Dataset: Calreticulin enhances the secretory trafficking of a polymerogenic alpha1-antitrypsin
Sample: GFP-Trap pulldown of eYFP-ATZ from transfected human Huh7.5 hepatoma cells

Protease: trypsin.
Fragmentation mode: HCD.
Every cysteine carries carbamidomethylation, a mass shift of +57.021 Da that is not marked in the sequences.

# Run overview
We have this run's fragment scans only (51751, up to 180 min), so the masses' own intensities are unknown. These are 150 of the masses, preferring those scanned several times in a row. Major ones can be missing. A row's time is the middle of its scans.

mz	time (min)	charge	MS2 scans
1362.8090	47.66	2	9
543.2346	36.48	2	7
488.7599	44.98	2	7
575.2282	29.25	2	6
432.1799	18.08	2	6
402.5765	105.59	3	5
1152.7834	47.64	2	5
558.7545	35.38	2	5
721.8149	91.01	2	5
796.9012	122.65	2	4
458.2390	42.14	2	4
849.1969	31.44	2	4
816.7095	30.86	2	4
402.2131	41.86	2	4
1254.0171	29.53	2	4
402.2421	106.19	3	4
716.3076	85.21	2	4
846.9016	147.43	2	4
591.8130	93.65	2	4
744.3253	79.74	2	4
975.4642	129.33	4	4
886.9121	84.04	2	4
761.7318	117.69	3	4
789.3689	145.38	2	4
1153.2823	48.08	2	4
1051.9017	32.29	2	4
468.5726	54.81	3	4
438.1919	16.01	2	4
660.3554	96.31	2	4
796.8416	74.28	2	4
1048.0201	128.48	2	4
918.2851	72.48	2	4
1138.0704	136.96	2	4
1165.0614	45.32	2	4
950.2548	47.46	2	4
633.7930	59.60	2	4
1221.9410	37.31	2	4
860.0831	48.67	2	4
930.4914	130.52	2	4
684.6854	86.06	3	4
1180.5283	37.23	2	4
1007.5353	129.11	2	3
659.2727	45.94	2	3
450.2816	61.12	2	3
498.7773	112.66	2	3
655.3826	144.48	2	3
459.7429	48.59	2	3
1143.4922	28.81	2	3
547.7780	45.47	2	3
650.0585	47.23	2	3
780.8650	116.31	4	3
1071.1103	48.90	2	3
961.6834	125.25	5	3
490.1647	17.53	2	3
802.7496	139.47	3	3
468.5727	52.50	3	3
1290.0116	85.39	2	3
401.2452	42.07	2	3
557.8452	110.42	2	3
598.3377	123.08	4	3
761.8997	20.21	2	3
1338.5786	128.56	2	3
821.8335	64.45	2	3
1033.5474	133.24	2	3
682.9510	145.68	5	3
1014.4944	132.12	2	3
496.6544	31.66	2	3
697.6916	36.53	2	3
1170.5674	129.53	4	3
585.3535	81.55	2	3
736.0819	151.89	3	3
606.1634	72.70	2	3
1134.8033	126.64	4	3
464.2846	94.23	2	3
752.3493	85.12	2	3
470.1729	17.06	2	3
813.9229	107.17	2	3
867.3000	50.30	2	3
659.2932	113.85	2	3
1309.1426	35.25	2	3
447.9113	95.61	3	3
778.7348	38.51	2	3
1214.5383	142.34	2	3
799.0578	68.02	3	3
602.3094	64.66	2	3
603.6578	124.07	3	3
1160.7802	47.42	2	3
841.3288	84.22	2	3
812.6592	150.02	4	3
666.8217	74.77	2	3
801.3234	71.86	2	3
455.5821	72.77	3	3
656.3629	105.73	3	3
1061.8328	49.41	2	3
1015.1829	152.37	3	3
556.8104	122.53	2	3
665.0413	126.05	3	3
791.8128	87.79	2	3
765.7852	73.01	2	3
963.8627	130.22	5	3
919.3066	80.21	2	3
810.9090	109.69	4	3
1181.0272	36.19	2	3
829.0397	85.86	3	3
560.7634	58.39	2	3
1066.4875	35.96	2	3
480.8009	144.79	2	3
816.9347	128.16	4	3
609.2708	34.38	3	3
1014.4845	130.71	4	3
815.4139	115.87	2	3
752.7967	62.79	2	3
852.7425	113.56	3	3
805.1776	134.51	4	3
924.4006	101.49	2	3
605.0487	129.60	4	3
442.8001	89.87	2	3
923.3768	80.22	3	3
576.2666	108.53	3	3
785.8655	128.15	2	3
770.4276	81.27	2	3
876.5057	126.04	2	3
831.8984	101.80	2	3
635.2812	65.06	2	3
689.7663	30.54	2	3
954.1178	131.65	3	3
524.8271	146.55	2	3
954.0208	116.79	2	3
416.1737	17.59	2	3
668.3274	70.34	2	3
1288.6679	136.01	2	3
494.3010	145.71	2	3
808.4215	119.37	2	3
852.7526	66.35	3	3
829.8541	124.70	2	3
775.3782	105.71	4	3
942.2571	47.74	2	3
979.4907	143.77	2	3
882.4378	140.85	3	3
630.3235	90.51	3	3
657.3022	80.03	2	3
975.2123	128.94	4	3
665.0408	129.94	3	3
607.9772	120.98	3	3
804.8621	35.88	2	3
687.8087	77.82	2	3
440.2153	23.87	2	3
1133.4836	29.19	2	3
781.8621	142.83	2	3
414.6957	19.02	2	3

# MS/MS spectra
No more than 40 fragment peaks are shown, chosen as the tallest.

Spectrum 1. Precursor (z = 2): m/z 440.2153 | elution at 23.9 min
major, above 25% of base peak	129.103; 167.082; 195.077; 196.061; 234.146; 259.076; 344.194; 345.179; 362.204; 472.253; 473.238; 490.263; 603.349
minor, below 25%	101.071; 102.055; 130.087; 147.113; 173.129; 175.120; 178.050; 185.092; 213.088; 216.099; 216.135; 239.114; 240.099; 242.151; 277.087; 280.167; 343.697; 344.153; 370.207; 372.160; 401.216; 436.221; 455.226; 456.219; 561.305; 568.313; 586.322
Peak identities: 147.11 [y1], 234.15 [y2], 362.20 [y3], 490.26 [y4], 603.35 [y5], 277.09 [b2], 129.10 [y1-H2O], 130.09 [y1-NH3], 216.14 [y2-H2O], 344.19 [y3-H2O], 345.18 [y3-NH3], 472.25 [y4-H2O], 473.24 [y4-NH3], 586.32 [y5-NH3], 213.09 [b2-CH4SO], 259.08 [b2-H2O], 372.16 [b3-H2O], 102.06 [a1], 216.10 [internal QS], 242.15 [internal LQ], 370.21 [internal LQQ], 101.07 [immonium Q]
Interpretation: EM[Oxidation]LQQSK
Assignment confidence: firm, 99%

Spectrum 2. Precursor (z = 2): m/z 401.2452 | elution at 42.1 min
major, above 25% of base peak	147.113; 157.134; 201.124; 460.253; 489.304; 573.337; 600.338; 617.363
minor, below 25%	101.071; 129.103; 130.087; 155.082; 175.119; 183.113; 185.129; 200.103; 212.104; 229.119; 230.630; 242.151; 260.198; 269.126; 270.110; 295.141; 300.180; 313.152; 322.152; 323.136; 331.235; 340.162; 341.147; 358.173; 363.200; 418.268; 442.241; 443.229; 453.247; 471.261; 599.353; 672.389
Peak identities: 147.11 [y1], 260.20 [y2], 331.24 [y3], 418.27 [y4], 489.30 [y5], 617.36 [y6], 185.13 [b2], 471.26 [b5], 129.10 [y1-H2O], 130.09 [y1-NH3], 201.12 [y4-NH3²⁺], 599.35 [y6-H2O], 600.34 [y6-NH3], 300.18 [y6-H2O²⁺], 453.25 [b5-H2O], 157.13 [a2], 200.10 [internal QA], 242.15 [internal LQ], 358.17 [internal QASA], 101.07 [immonium Q]
Interpretation: ALQASALK
Assignment confidence: firm, 98%

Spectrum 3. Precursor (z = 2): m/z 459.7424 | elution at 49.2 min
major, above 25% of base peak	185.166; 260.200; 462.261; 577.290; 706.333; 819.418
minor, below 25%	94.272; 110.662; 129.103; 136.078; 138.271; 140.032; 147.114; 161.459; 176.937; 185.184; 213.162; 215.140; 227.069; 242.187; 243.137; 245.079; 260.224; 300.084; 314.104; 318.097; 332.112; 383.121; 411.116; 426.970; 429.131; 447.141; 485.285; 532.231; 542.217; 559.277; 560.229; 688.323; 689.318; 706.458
Peak identities: 147.11 [y1], 260.20 [y2], 462.26 [y4], 577.29 [y5], 706.33 [y6], 819.42 [y7], 213.16 [b2], 129.10 [y1-H2O], 242.19 [y2-H2O], 559.28 [y5-H2O], 688.32 [y6-H2O], 185.17 [a2], 215.14 [internal LE-CO], 227.07 [internal ED-H2O], 243.14 [internal LE], 245.08 [internal ED], 300.08 [internal DSD-H2O], 314.10 [internal EDS-H2O], 318.10 [internal DSD], 332.11 [internal EDS], 447.14 [internal EDSD]
Interpretation: VLEDSDLK
Assignment confidence: firm, 99%

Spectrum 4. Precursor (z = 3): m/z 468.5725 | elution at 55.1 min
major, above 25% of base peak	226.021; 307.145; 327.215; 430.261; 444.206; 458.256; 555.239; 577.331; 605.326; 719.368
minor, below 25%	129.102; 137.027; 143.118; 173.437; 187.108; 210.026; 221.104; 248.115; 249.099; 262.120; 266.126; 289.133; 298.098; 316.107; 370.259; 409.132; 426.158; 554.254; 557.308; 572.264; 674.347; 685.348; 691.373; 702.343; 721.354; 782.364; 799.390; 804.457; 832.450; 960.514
Peak identities: 307.15 [y2], 444.21 [y3], 572.26 [y4], 685.35 [y5], 799.39 [y6], 327.22 [b3], 458.26 [b4], 605.33 [b5], 719.37 [b6], 832.45 [b7], 960.51 [b8], 129.10 [y1-H2O], 289.13 [y2-H2O], 554.25 [y4-H2O], 555.24 [y4-NH3], 782.36 [y6-NH3], 702.34 [b6-NH3], 430.26 [a4], 577.33 [a5], 691.37 [a6], 804.46 [a7], 262.12 [internal FN], 266.13 [internal QH], 298.10 [internal HC], 426.16 [internal QHC]
Interpretation: RLGMFNIQHCK
Assignment confidence: firm, 99%

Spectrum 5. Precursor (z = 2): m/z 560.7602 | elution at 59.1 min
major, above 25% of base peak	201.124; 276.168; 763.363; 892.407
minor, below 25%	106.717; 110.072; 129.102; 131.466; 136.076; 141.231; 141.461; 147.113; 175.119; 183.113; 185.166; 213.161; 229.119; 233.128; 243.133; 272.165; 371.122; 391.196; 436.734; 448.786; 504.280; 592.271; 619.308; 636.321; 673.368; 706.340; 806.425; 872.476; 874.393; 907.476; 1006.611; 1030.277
Peak identities: 175.12 [y1], 276.17 [y2], 391.20 [y3], 504.28 [y4], 619.31 [y5], 706.34 [y6], 763.36 [y7], 892.41 [y8], 229.12 [b2], 874.39 [y8-H2O], 201.12 [a2], 243.13 [internal LE]
Interpretation: DLEGSDIDTR
Assignment confidence: firm, 99%

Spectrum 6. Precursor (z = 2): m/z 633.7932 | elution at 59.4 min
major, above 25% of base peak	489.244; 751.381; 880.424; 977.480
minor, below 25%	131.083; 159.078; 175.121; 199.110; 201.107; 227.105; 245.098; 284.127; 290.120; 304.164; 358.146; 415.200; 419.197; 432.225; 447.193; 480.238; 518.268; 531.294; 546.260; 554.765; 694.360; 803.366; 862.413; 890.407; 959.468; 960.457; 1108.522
Peak identities: 175.12 [y1], 304.16 [y2], 432.23 [y3], 531.29 [y4], 694.36 [y5], 751.38 [y6], 880.42 [y7], 977.48 [y8], 489.24 [y8²⁺], 1108.52 [y9], 554.77 [y9²⁺], 159.08 [b2], 290.12 [b3], 415.20 [y3-NH3], 862.41 [y7-H2O], 959.47 [y8-H2O], 960.46 [y8-NH3], 480.24 [y8-H2O²⁺], 131.08 [a2], 199.11 [internal PE-CO], 227.11 [internal PE], 284.13 [internal PEG], 358.15 [internal MPE], 447.19 [internal PEGY], 546.26 [internal PEGYV]
Interpretation: SAMPEGYVQER
Assignment confidence: firm, 99%

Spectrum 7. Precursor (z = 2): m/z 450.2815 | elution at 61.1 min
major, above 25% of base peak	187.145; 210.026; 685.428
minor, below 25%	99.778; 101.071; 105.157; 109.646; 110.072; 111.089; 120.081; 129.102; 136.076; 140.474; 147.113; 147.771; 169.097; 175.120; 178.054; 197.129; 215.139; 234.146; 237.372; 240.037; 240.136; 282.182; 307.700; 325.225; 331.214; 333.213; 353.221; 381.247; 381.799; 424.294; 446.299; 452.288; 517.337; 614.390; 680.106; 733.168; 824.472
Peak identities: 147.11 [y1], 234.15 [y2], 333.21 [y3], 446.30 [y4], 517.34 [y5], 614.39 [y6], 307.70 [y6²⁺], 685.43 [y7], 215.14 [b2], 129.10 [y1-H2O], 197.13 [b2-H2O], 187.15 [a2], 169.10 [internal AP], 240.14 [internal APA], 282.18 [internal IAP], 353.22 [internal IAPA]
Interpretation: TIAPALVSK
Assignment confidence: firm, 99%

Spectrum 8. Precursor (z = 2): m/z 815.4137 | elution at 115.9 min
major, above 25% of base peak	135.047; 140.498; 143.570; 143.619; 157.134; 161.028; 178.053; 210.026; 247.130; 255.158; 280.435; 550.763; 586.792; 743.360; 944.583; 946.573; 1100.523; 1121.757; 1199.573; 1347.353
Peak identities: 247.13 [y2], 1100.52 [b9], 550.76 [b9²⁺], 1199.57 [b10]
Interpretation: IEQKEELDDVIALD
Assignment confidence: tentative, 60%

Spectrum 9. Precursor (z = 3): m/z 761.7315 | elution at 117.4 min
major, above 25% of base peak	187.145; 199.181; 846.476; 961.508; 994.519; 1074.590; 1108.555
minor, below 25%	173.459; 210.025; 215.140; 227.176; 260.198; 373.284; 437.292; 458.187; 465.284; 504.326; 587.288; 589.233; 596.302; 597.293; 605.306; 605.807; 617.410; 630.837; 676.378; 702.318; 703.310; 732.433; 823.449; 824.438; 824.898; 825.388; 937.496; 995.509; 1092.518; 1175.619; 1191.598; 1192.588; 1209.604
Peak identities: 260.20 [y2], 373.28 [y3], 187.15 [y3²⁺], 504.33 [y4], 617.41 [y5], 732.43 [y6], 846.48 [y7], 961.51 [y8], 1074.59 [y9], 227.18 [b2], 465.28 [b4], 676.38 [b6], 823.45 [b7], 937.50 [b8], 994.52 [b9], 1108.56 [b10], 1209.60 [b11], 605.31 [b11²⁺], 1191.60 [b11-H2O], 1192.59 [b11-NH3], 596.30 [b11-H2O²⁺], 824.90 [b15-H2O²⁺], 825.39 [b15-NH3²⁺], 199.18 [a2], 215.14 [internal IT], 458.19 [internal LDND], 605.81 [b11²⁺ 13C]
Interpretation: IITHPNFNGNTLDNDIMLIK
Assignment confidence: firm, 99%

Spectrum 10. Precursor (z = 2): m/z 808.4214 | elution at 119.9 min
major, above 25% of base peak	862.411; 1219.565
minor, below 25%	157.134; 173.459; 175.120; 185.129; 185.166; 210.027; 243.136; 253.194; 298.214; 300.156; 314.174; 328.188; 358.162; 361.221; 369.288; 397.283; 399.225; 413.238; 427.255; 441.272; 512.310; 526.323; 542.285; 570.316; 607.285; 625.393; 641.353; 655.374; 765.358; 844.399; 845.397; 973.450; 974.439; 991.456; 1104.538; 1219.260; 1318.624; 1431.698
Peak identities: 175.12 [y1], 361.22 [y3], 607.29 [y5], 765.36 [y7], 862.41 [y8], 991.46 [y9], 1104.54 [y10], 1219.57 [y11], 1318.62 [y12], 185.13 [b2], 298.21 [b3], 397.28 [b4], 512.31 [b5], 625.39 [b6], 844.40 [y8-H2O], 973.45 [y9-H2O], 157.13 [a2], 369.29 [a4], 243.14 [internal LE], 328.19 [internal LVD], 358.16 [internal DLE], 441.27 [internal ILVD]
Interpretation: AILVDLEPGTMDSVR
Assignment confidence: firm, 99%

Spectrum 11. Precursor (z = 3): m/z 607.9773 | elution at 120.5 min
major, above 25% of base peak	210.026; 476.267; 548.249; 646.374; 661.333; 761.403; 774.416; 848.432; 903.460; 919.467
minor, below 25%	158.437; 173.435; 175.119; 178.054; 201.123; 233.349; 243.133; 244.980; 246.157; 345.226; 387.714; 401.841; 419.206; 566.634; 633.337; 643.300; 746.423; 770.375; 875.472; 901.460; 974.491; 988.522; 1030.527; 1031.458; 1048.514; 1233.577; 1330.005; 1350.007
Peak identities: 175.12 [y1], 246.16 [y2], 345.23 [y3], 476.27 [y4], 646.37 [y6], 761.40 [y7], 848.43 [y8], 919.47 [y9], 1048.51 [y10], 419.21 [b3], 548.25 [b4], 661.33 [b5], 774.42 [b6], 387.71 [b6²⁺], 903.46 [b7], 974.49 [b8], 1233.58 [b11], 901.46 [y9-H2O], 633.34 [a5], 746.42 [a6], 875.47 [a7], 243.13 [internal EI]
Interpretation: RFDEILEASDGIMVAR
Assignment confidence: firm, 99%

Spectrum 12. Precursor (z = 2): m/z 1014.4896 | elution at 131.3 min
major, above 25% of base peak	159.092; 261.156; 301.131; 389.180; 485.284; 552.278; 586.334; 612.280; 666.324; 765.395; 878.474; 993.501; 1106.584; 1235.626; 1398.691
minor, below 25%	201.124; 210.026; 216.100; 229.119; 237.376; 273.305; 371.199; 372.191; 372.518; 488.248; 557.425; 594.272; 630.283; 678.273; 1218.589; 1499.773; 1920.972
Peak identities: 261.16 [y2], 552.28 [y4], 666.32 [y5], 765.40 [y6], 878.47 [y7], 993.50 [y8], 1106.58 [y9], 1235.63 [y10], 1398.69 [y11], 229.12 [b2], 630.28 [b5], 372.19 [y3-NH3], 488.25 [y8-H2O²⁺], 612.28 [b5-H2O], 201.12 [a2], 216.10 [internal NT], 301.13 [internal WN], 159.09 [immonium W]
Interpretation: EVWNTYELDLVNYQNK
Assignment confidence: firm, 99%

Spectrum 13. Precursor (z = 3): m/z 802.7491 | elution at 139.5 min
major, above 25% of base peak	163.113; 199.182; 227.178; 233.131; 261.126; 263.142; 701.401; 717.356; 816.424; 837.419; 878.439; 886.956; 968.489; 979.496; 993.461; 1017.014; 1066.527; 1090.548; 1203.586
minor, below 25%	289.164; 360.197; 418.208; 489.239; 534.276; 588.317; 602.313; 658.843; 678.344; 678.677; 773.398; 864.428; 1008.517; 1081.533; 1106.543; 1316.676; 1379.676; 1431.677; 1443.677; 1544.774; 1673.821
Peak identities: 289.16 [y2], 418.21 [y3], 588.32 [y5], 701.40 [y6], 816.42 [y7], 979.50 [y8], 1066.53 [y9], 1203.59 [y10], 1316.68 [y11], 658.84 [y11²⁺], 1544.77 [y13], 1673.82 [y14], 837.42 [y14²⁺], 886.96 [y15²⁺], 968.49 [y16²⁺], 1017.01 [y17²⁺], 678.34 [y17³⁺], 1090.55 [y18²⁺], 227.18 [b2], 878.44 [y15-NH3²⁺], 1081.53 [y18-H2O²⁺], 199.18 [a2], 233.13 [internal PY-CO], 261.13 [internal PY], 263.14 [internal YV], 360.20 [internal PYV], 489.24 [internal PYVE], 717.36 [internal PYVELD], 678.68 [y17³⁺ 13C]
Interpretation: LIFPYVELDLHSYDLGIENR
Assignment confidence: firm, 99%

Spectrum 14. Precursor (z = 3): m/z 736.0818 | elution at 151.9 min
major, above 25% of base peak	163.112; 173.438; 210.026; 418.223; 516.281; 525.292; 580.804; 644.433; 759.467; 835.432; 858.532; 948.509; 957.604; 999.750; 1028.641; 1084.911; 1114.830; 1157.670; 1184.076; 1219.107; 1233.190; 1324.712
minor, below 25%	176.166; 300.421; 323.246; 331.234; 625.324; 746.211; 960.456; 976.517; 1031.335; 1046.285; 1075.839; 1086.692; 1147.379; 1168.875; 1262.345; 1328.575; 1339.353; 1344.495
Peak identities: 331.23 [y3], 644.43 [y6], 759.47 [y7], 858.53 [y8], 957.60 [y9], 1028.64 [y10], 1157.67 [y11], 835.43 [b8], 418.22 [b8²⁺], 948.51 [b9], 525.29 [b10²⁺], 625.32 [b12²⁺], 516.28 [b10-H2O²⁺], 580.80 [b11-H2O²⁺]
Interpretation: VHAELADVLTEAVVDSILAIK
Assignment confidence: good, 90%

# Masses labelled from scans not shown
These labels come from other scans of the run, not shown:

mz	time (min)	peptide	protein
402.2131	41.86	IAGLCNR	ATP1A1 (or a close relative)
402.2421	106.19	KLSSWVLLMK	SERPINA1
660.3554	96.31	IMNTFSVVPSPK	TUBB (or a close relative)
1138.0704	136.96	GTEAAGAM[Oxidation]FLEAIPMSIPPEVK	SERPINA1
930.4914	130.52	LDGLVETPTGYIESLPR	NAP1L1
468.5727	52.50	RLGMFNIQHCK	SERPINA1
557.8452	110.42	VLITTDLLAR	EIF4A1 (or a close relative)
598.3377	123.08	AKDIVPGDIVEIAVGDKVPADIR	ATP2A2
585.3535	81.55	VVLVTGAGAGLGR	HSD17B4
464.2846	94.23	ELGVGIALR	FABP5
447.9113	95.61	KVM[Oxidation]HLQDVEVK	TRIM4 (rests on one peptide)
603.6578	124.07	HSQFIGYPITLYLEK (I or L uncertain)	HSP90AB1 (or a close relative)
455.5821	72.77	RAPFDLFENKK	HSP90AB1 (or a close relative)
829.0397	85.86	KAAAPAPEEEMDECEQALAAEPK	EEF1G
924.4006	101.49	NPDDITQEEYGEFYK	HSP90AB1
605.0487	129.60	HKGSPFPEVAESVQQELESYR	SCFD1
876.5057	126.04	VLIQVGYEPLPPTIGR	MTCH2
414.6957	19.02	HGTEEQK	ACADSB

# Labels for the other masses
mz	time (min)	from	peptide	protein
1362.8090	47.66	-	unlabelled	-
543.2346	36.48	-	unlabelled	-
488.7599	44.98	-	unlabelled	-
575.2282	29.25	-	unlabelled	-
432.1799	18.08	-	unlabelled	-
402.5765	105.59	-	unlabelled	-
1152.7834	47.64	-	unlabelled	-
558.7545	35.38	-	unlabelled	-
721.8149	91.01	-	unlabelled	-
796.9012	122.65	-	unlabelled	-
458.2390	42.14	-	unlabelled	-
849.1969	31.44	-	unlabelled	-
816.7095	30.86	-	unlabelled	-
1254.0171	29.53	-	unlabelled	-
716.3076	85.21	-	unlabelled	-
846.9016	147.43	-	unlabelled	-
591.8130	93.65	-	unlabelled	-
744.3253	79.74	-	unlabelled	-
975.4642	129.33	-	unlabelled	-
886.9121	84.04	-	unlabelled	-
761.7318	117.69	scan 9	IITHPNFNGNTLDNDIMLIK	Trypsin (P00761) of Sus scrofa, a contaminant
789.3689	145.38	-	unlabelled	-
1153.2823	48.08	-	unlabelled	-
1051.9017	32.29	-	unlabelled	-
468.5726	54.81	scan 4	RLGMFNIQHCK	SERPINA1
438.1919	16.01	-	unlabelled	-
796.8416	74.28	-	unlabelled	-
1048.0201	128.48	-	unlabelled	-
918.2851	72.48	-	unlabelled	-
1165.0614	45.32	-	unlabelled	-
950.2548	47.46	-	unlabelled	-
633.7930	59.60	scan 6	SAMPEGYVQER	GFP
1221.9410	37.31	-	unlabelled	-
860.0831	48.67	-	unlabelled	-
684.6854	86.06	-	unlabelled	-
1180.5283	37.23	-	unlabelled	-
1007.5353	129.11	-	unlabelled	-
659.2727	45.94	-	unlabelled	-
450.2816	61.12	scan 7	TIAPALVSK	ENO1
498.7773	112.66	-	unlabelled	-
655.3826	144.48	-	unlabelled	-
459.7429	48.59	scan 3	VLEDSDLK	HSPA5
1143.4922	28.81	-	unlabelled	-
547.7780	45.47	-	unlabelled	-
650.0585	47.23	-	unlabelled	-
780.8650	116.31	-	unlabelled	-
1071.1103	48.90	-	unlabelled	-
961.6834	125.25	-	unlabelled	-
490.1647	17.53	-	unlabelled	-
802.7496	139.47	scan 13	LIFPYVELDLHSYDLGIENR	IDH1
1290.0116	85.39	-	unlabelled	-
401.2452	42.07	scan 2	ALQASALK	ALDOA
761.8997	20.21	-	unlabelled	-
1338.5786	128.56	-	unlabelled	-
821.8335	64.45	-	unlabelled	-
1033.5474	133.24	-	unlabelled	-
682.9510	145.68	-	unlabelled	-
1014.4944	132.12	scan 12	EVWNTYELDLVNYQNK	DYNC1H1
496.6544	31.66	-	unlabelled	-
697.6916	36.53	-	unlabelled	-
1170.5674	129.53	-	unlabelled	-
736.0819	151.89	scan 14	VHAELADVLTEAVVDSILAIK	CCT6A
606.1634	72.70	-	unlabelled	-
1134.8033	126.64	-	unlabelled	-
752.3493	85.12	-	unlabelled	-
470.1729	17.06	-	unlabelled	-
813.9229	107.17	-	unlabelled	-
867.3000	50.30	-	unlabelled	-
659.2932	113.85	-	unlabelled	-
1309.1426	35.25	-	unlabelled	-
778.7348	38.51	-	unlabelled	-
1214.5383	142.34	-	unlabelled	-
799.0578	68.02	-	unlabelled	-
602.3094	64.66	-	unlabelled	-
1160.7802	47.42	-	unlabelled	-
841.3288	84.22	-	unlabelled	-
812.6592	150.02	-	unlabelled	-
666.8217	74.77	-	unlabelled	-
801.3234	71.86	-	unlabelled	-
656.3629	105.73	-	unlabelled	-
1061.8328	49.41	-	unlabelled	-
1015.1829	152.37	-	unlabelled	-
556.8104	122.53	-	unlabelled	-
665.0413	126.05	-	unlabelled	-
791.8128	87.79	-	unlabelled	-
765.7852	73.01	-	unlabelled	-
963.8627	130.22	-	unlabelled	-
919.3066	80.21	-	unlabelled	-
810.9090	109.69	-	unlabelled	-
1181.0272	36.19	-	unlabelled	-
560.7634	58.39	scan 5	DLEGSDIDTR	CSE1L
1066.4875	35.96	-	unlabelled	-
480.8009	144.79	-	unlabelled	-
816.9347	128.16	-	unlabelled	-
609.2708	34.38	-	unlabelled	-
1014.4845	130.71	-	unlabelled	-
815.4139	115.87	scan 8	IEQKEELDDVIALD (uncertain)	UBA2, if the peptide is right
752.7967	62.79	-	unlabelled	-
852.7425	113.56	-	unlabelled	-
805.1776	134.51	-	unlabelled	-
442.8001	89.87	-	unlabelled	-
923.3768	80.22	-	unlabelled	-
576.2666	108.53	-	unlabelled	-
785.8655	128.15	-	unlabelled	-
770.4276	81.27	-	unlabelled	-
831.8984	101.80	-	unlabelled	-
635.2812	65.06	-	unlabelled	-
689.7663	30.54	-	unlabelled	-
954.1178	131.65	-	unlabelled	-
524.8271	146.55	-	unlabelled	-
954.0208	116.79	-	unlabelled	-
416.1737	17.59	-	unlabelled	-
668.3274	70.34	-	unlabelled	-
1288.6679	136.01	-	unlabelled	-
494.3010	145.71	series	likely an ethoxylated polymer, in a series 44.026 Da apart in neutral mass	-
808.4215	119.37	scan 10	AILVDLEPGTMDSVR	TUBB (or a close relative)
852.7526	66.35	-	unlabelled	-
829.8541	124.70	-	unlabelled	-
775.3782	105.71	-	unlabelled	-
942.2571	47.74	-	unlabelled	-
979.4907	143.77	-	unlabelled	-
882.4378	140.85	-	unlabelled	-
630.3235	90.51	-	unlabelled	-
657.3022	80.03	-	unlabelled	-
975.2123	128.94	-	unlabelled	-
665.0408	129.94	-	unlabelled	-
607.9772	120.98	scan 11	RFDEILEASDGIMVAR	PKM
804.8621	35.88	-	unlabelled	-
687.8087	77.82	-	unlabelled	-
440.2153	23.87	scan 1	EM[Oxidation]LQQSK	HSP90AB1 (or a close relative)
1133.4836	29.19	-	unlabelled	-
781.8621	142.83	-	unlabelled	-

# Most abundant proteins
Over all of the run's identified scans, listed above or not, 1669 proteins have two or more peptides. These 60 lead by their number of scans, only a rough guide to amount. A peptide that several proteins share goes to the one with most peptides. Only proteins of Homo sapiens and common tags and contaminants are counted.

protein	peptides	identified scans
Alpha-1-antitrypsin (SERPINA1, P01009)	62	430
Elongation factor 1-alpha 1 (EEF1A1, P68104) (or a close relative)	29	204
Cytoplasmic dynein 1 heavy chain 1 (DYNC1H1, Q14204)	134	144
Fatty acid synthase (FASN, P49327)	87	132
Green fluorescent protein (GFP, P42212, Aequorea victoria)	15	123
Endoplasmic reticulum chaperone BiP (HSPA5, P11021)	51	119
Heat shock protein HSP 90-beta (HSP90AB1, P08238)	53	109
Tubulin beta chain (TUBB, P07437)	29	106
Trypsin (P00761, Sus scrofa), a common contaminant	25	81
Pyruvate kinase PKM (PKM, P14618)	41	78
60 kDa heat shock protein, mitochondrial (HSPD1, P10809)	36	76
Talin-1 (TLN1, Q9Y490)	70	74
DNA-dependent protein kinase catalytic subunit (PRKDC, P78527)	66	71
Elongation factor 2 (EEF2, P13639)	43	71
Heat shock cognate 71 kDa protein (HSPA8, P11142)	38	71
Keratin, type II cytoskeletal 1 (KRT1, P04264), a common contaminant	39	65
Bifunctional glutamate/proline--tRNA ligase (EPRS1, P07814)	55	61
Clathrin heavy chain 1 (CLTC, Q00610)	53	61
Tubulin alpha-1B chain (TUBA1B, P68363) (or a close relative)	26	56
Leucine-rich PPR motif-containing protein, mitochondrial (LRPPRC, P42704)	51	55
Keratin, type I cytoskeletal 9 (KRT9, P35527), a common contaminant	27	53
Transitional endoplasmic reticulum ATPase (VCP, P55072)	43	51
Pyruvate carboxylase, mitochondrial (PC, P11498)	41	51
X-ray repair cross-complementing protein 6 (XRCC6, P12956)	38	49
ATP-citrate synthase (ACLY, P53396)	39	47
Isocitrate dehydrogenase [NADP] cytoplasmic (IDH1, O75874)	21	46
Heat shock protein HSP 90-alpha (HSP90AA1, P07900)	26	45
Stalled ribosome sensor GCN1 (GCN1, Q92616)	43	44
Actin, cytoplasmic 2 (ACTG1, P63261) (or a close relative)	23	43
Endoplasmin (HSP90B1, P14625)	34	41
T-complex protein 1 subunit gamma (CCT3, P49368)	31	41
Protein disulfide-isomerase (P4HB, P07237)	31	41
Staphylococcal nuclease domain-containing protein 1 (SND1, Q7KZF4)	36	40
Glutamate dehydrogenase 1, mitochondrial (GLUD1, P00367)	24	39
Hydroxymethylglutaryl-CoA synthase, cytoplasmic (HMGCS1, Q01581)	23	39
Filamin-B (FLNB, O75369)	37	38
ATP synthase F(1) complex subunit alpha, mitochondrial (ATP5F1A, P25705)	25	38
Glyceraldehyde-3-phosphate dehydrogenase (GAPDH, P04406)	20	38
Programmed cell death 6-interacting protein (PDCD6IP, Q8WUM4)	35	37
Cullin-associated NEDD8-dissociated protein 1 (CAND1, Q86VP6)	34	37
Neutral alpha-glucosidase AB (GANAB, Q14697)	32	37
T-complex protein 1 subunit theta (CCT8, P50990)	30	37
Eukaryotic initiation factor 4A-I (EIF4A1, P60842)	23	37
Myosin-9 (MYH9, P35579)	36	36
Filamin-A (FLNA, P21333)	35	36
Isoleucine--tRNA ligase, cytoplasmic (IARS1, P41252)	32	36
Keratin, type I cytoskeletal 10 (KRT10, P13645), a common contaminant	28	36
T-complex protein 1 subunit epsilon (CCT5, P48643)	25	36
ATP synthase F(1) complex subunit beta, mitochondrial (ATP5F1B, P06576)	23	36
X-ray repair cross-complementing protein 5 (XRCC5, P13010)	25	35
Trifunctional enzyme subunit alpha, mitochondrial (HADHA, P40939)	24	35
Sodium/potassium-transporting ATPase subunit alpha-1 (ATP1A1, P05023)	25	34
Dolichyl-diphosphooligosaccharide--protein glycosyltransferase subunit 1 (RPN1, P04843)	29	32
Exportin-2 (CSE1L, P55060)	28	32
Sarcoplasmic/endoplasmic reticulum calcium ATPase 2 (ATP2A2, P16615)	27	32
Elongation factor 1-gamma (EEF1G, P26641)	22	32
Peptidyl-prolyl cis-trans isomerase A (PPIA, P62937)	13	32
T-complex protein 1 subunit alpha (TCP1, P17987)	25	31
Peroxisomal multifunctional enzyme type 2 (HSD17B4, P51659)	23	31
Peroxiredoxin-1 (PRDX1, Q06830)	18	31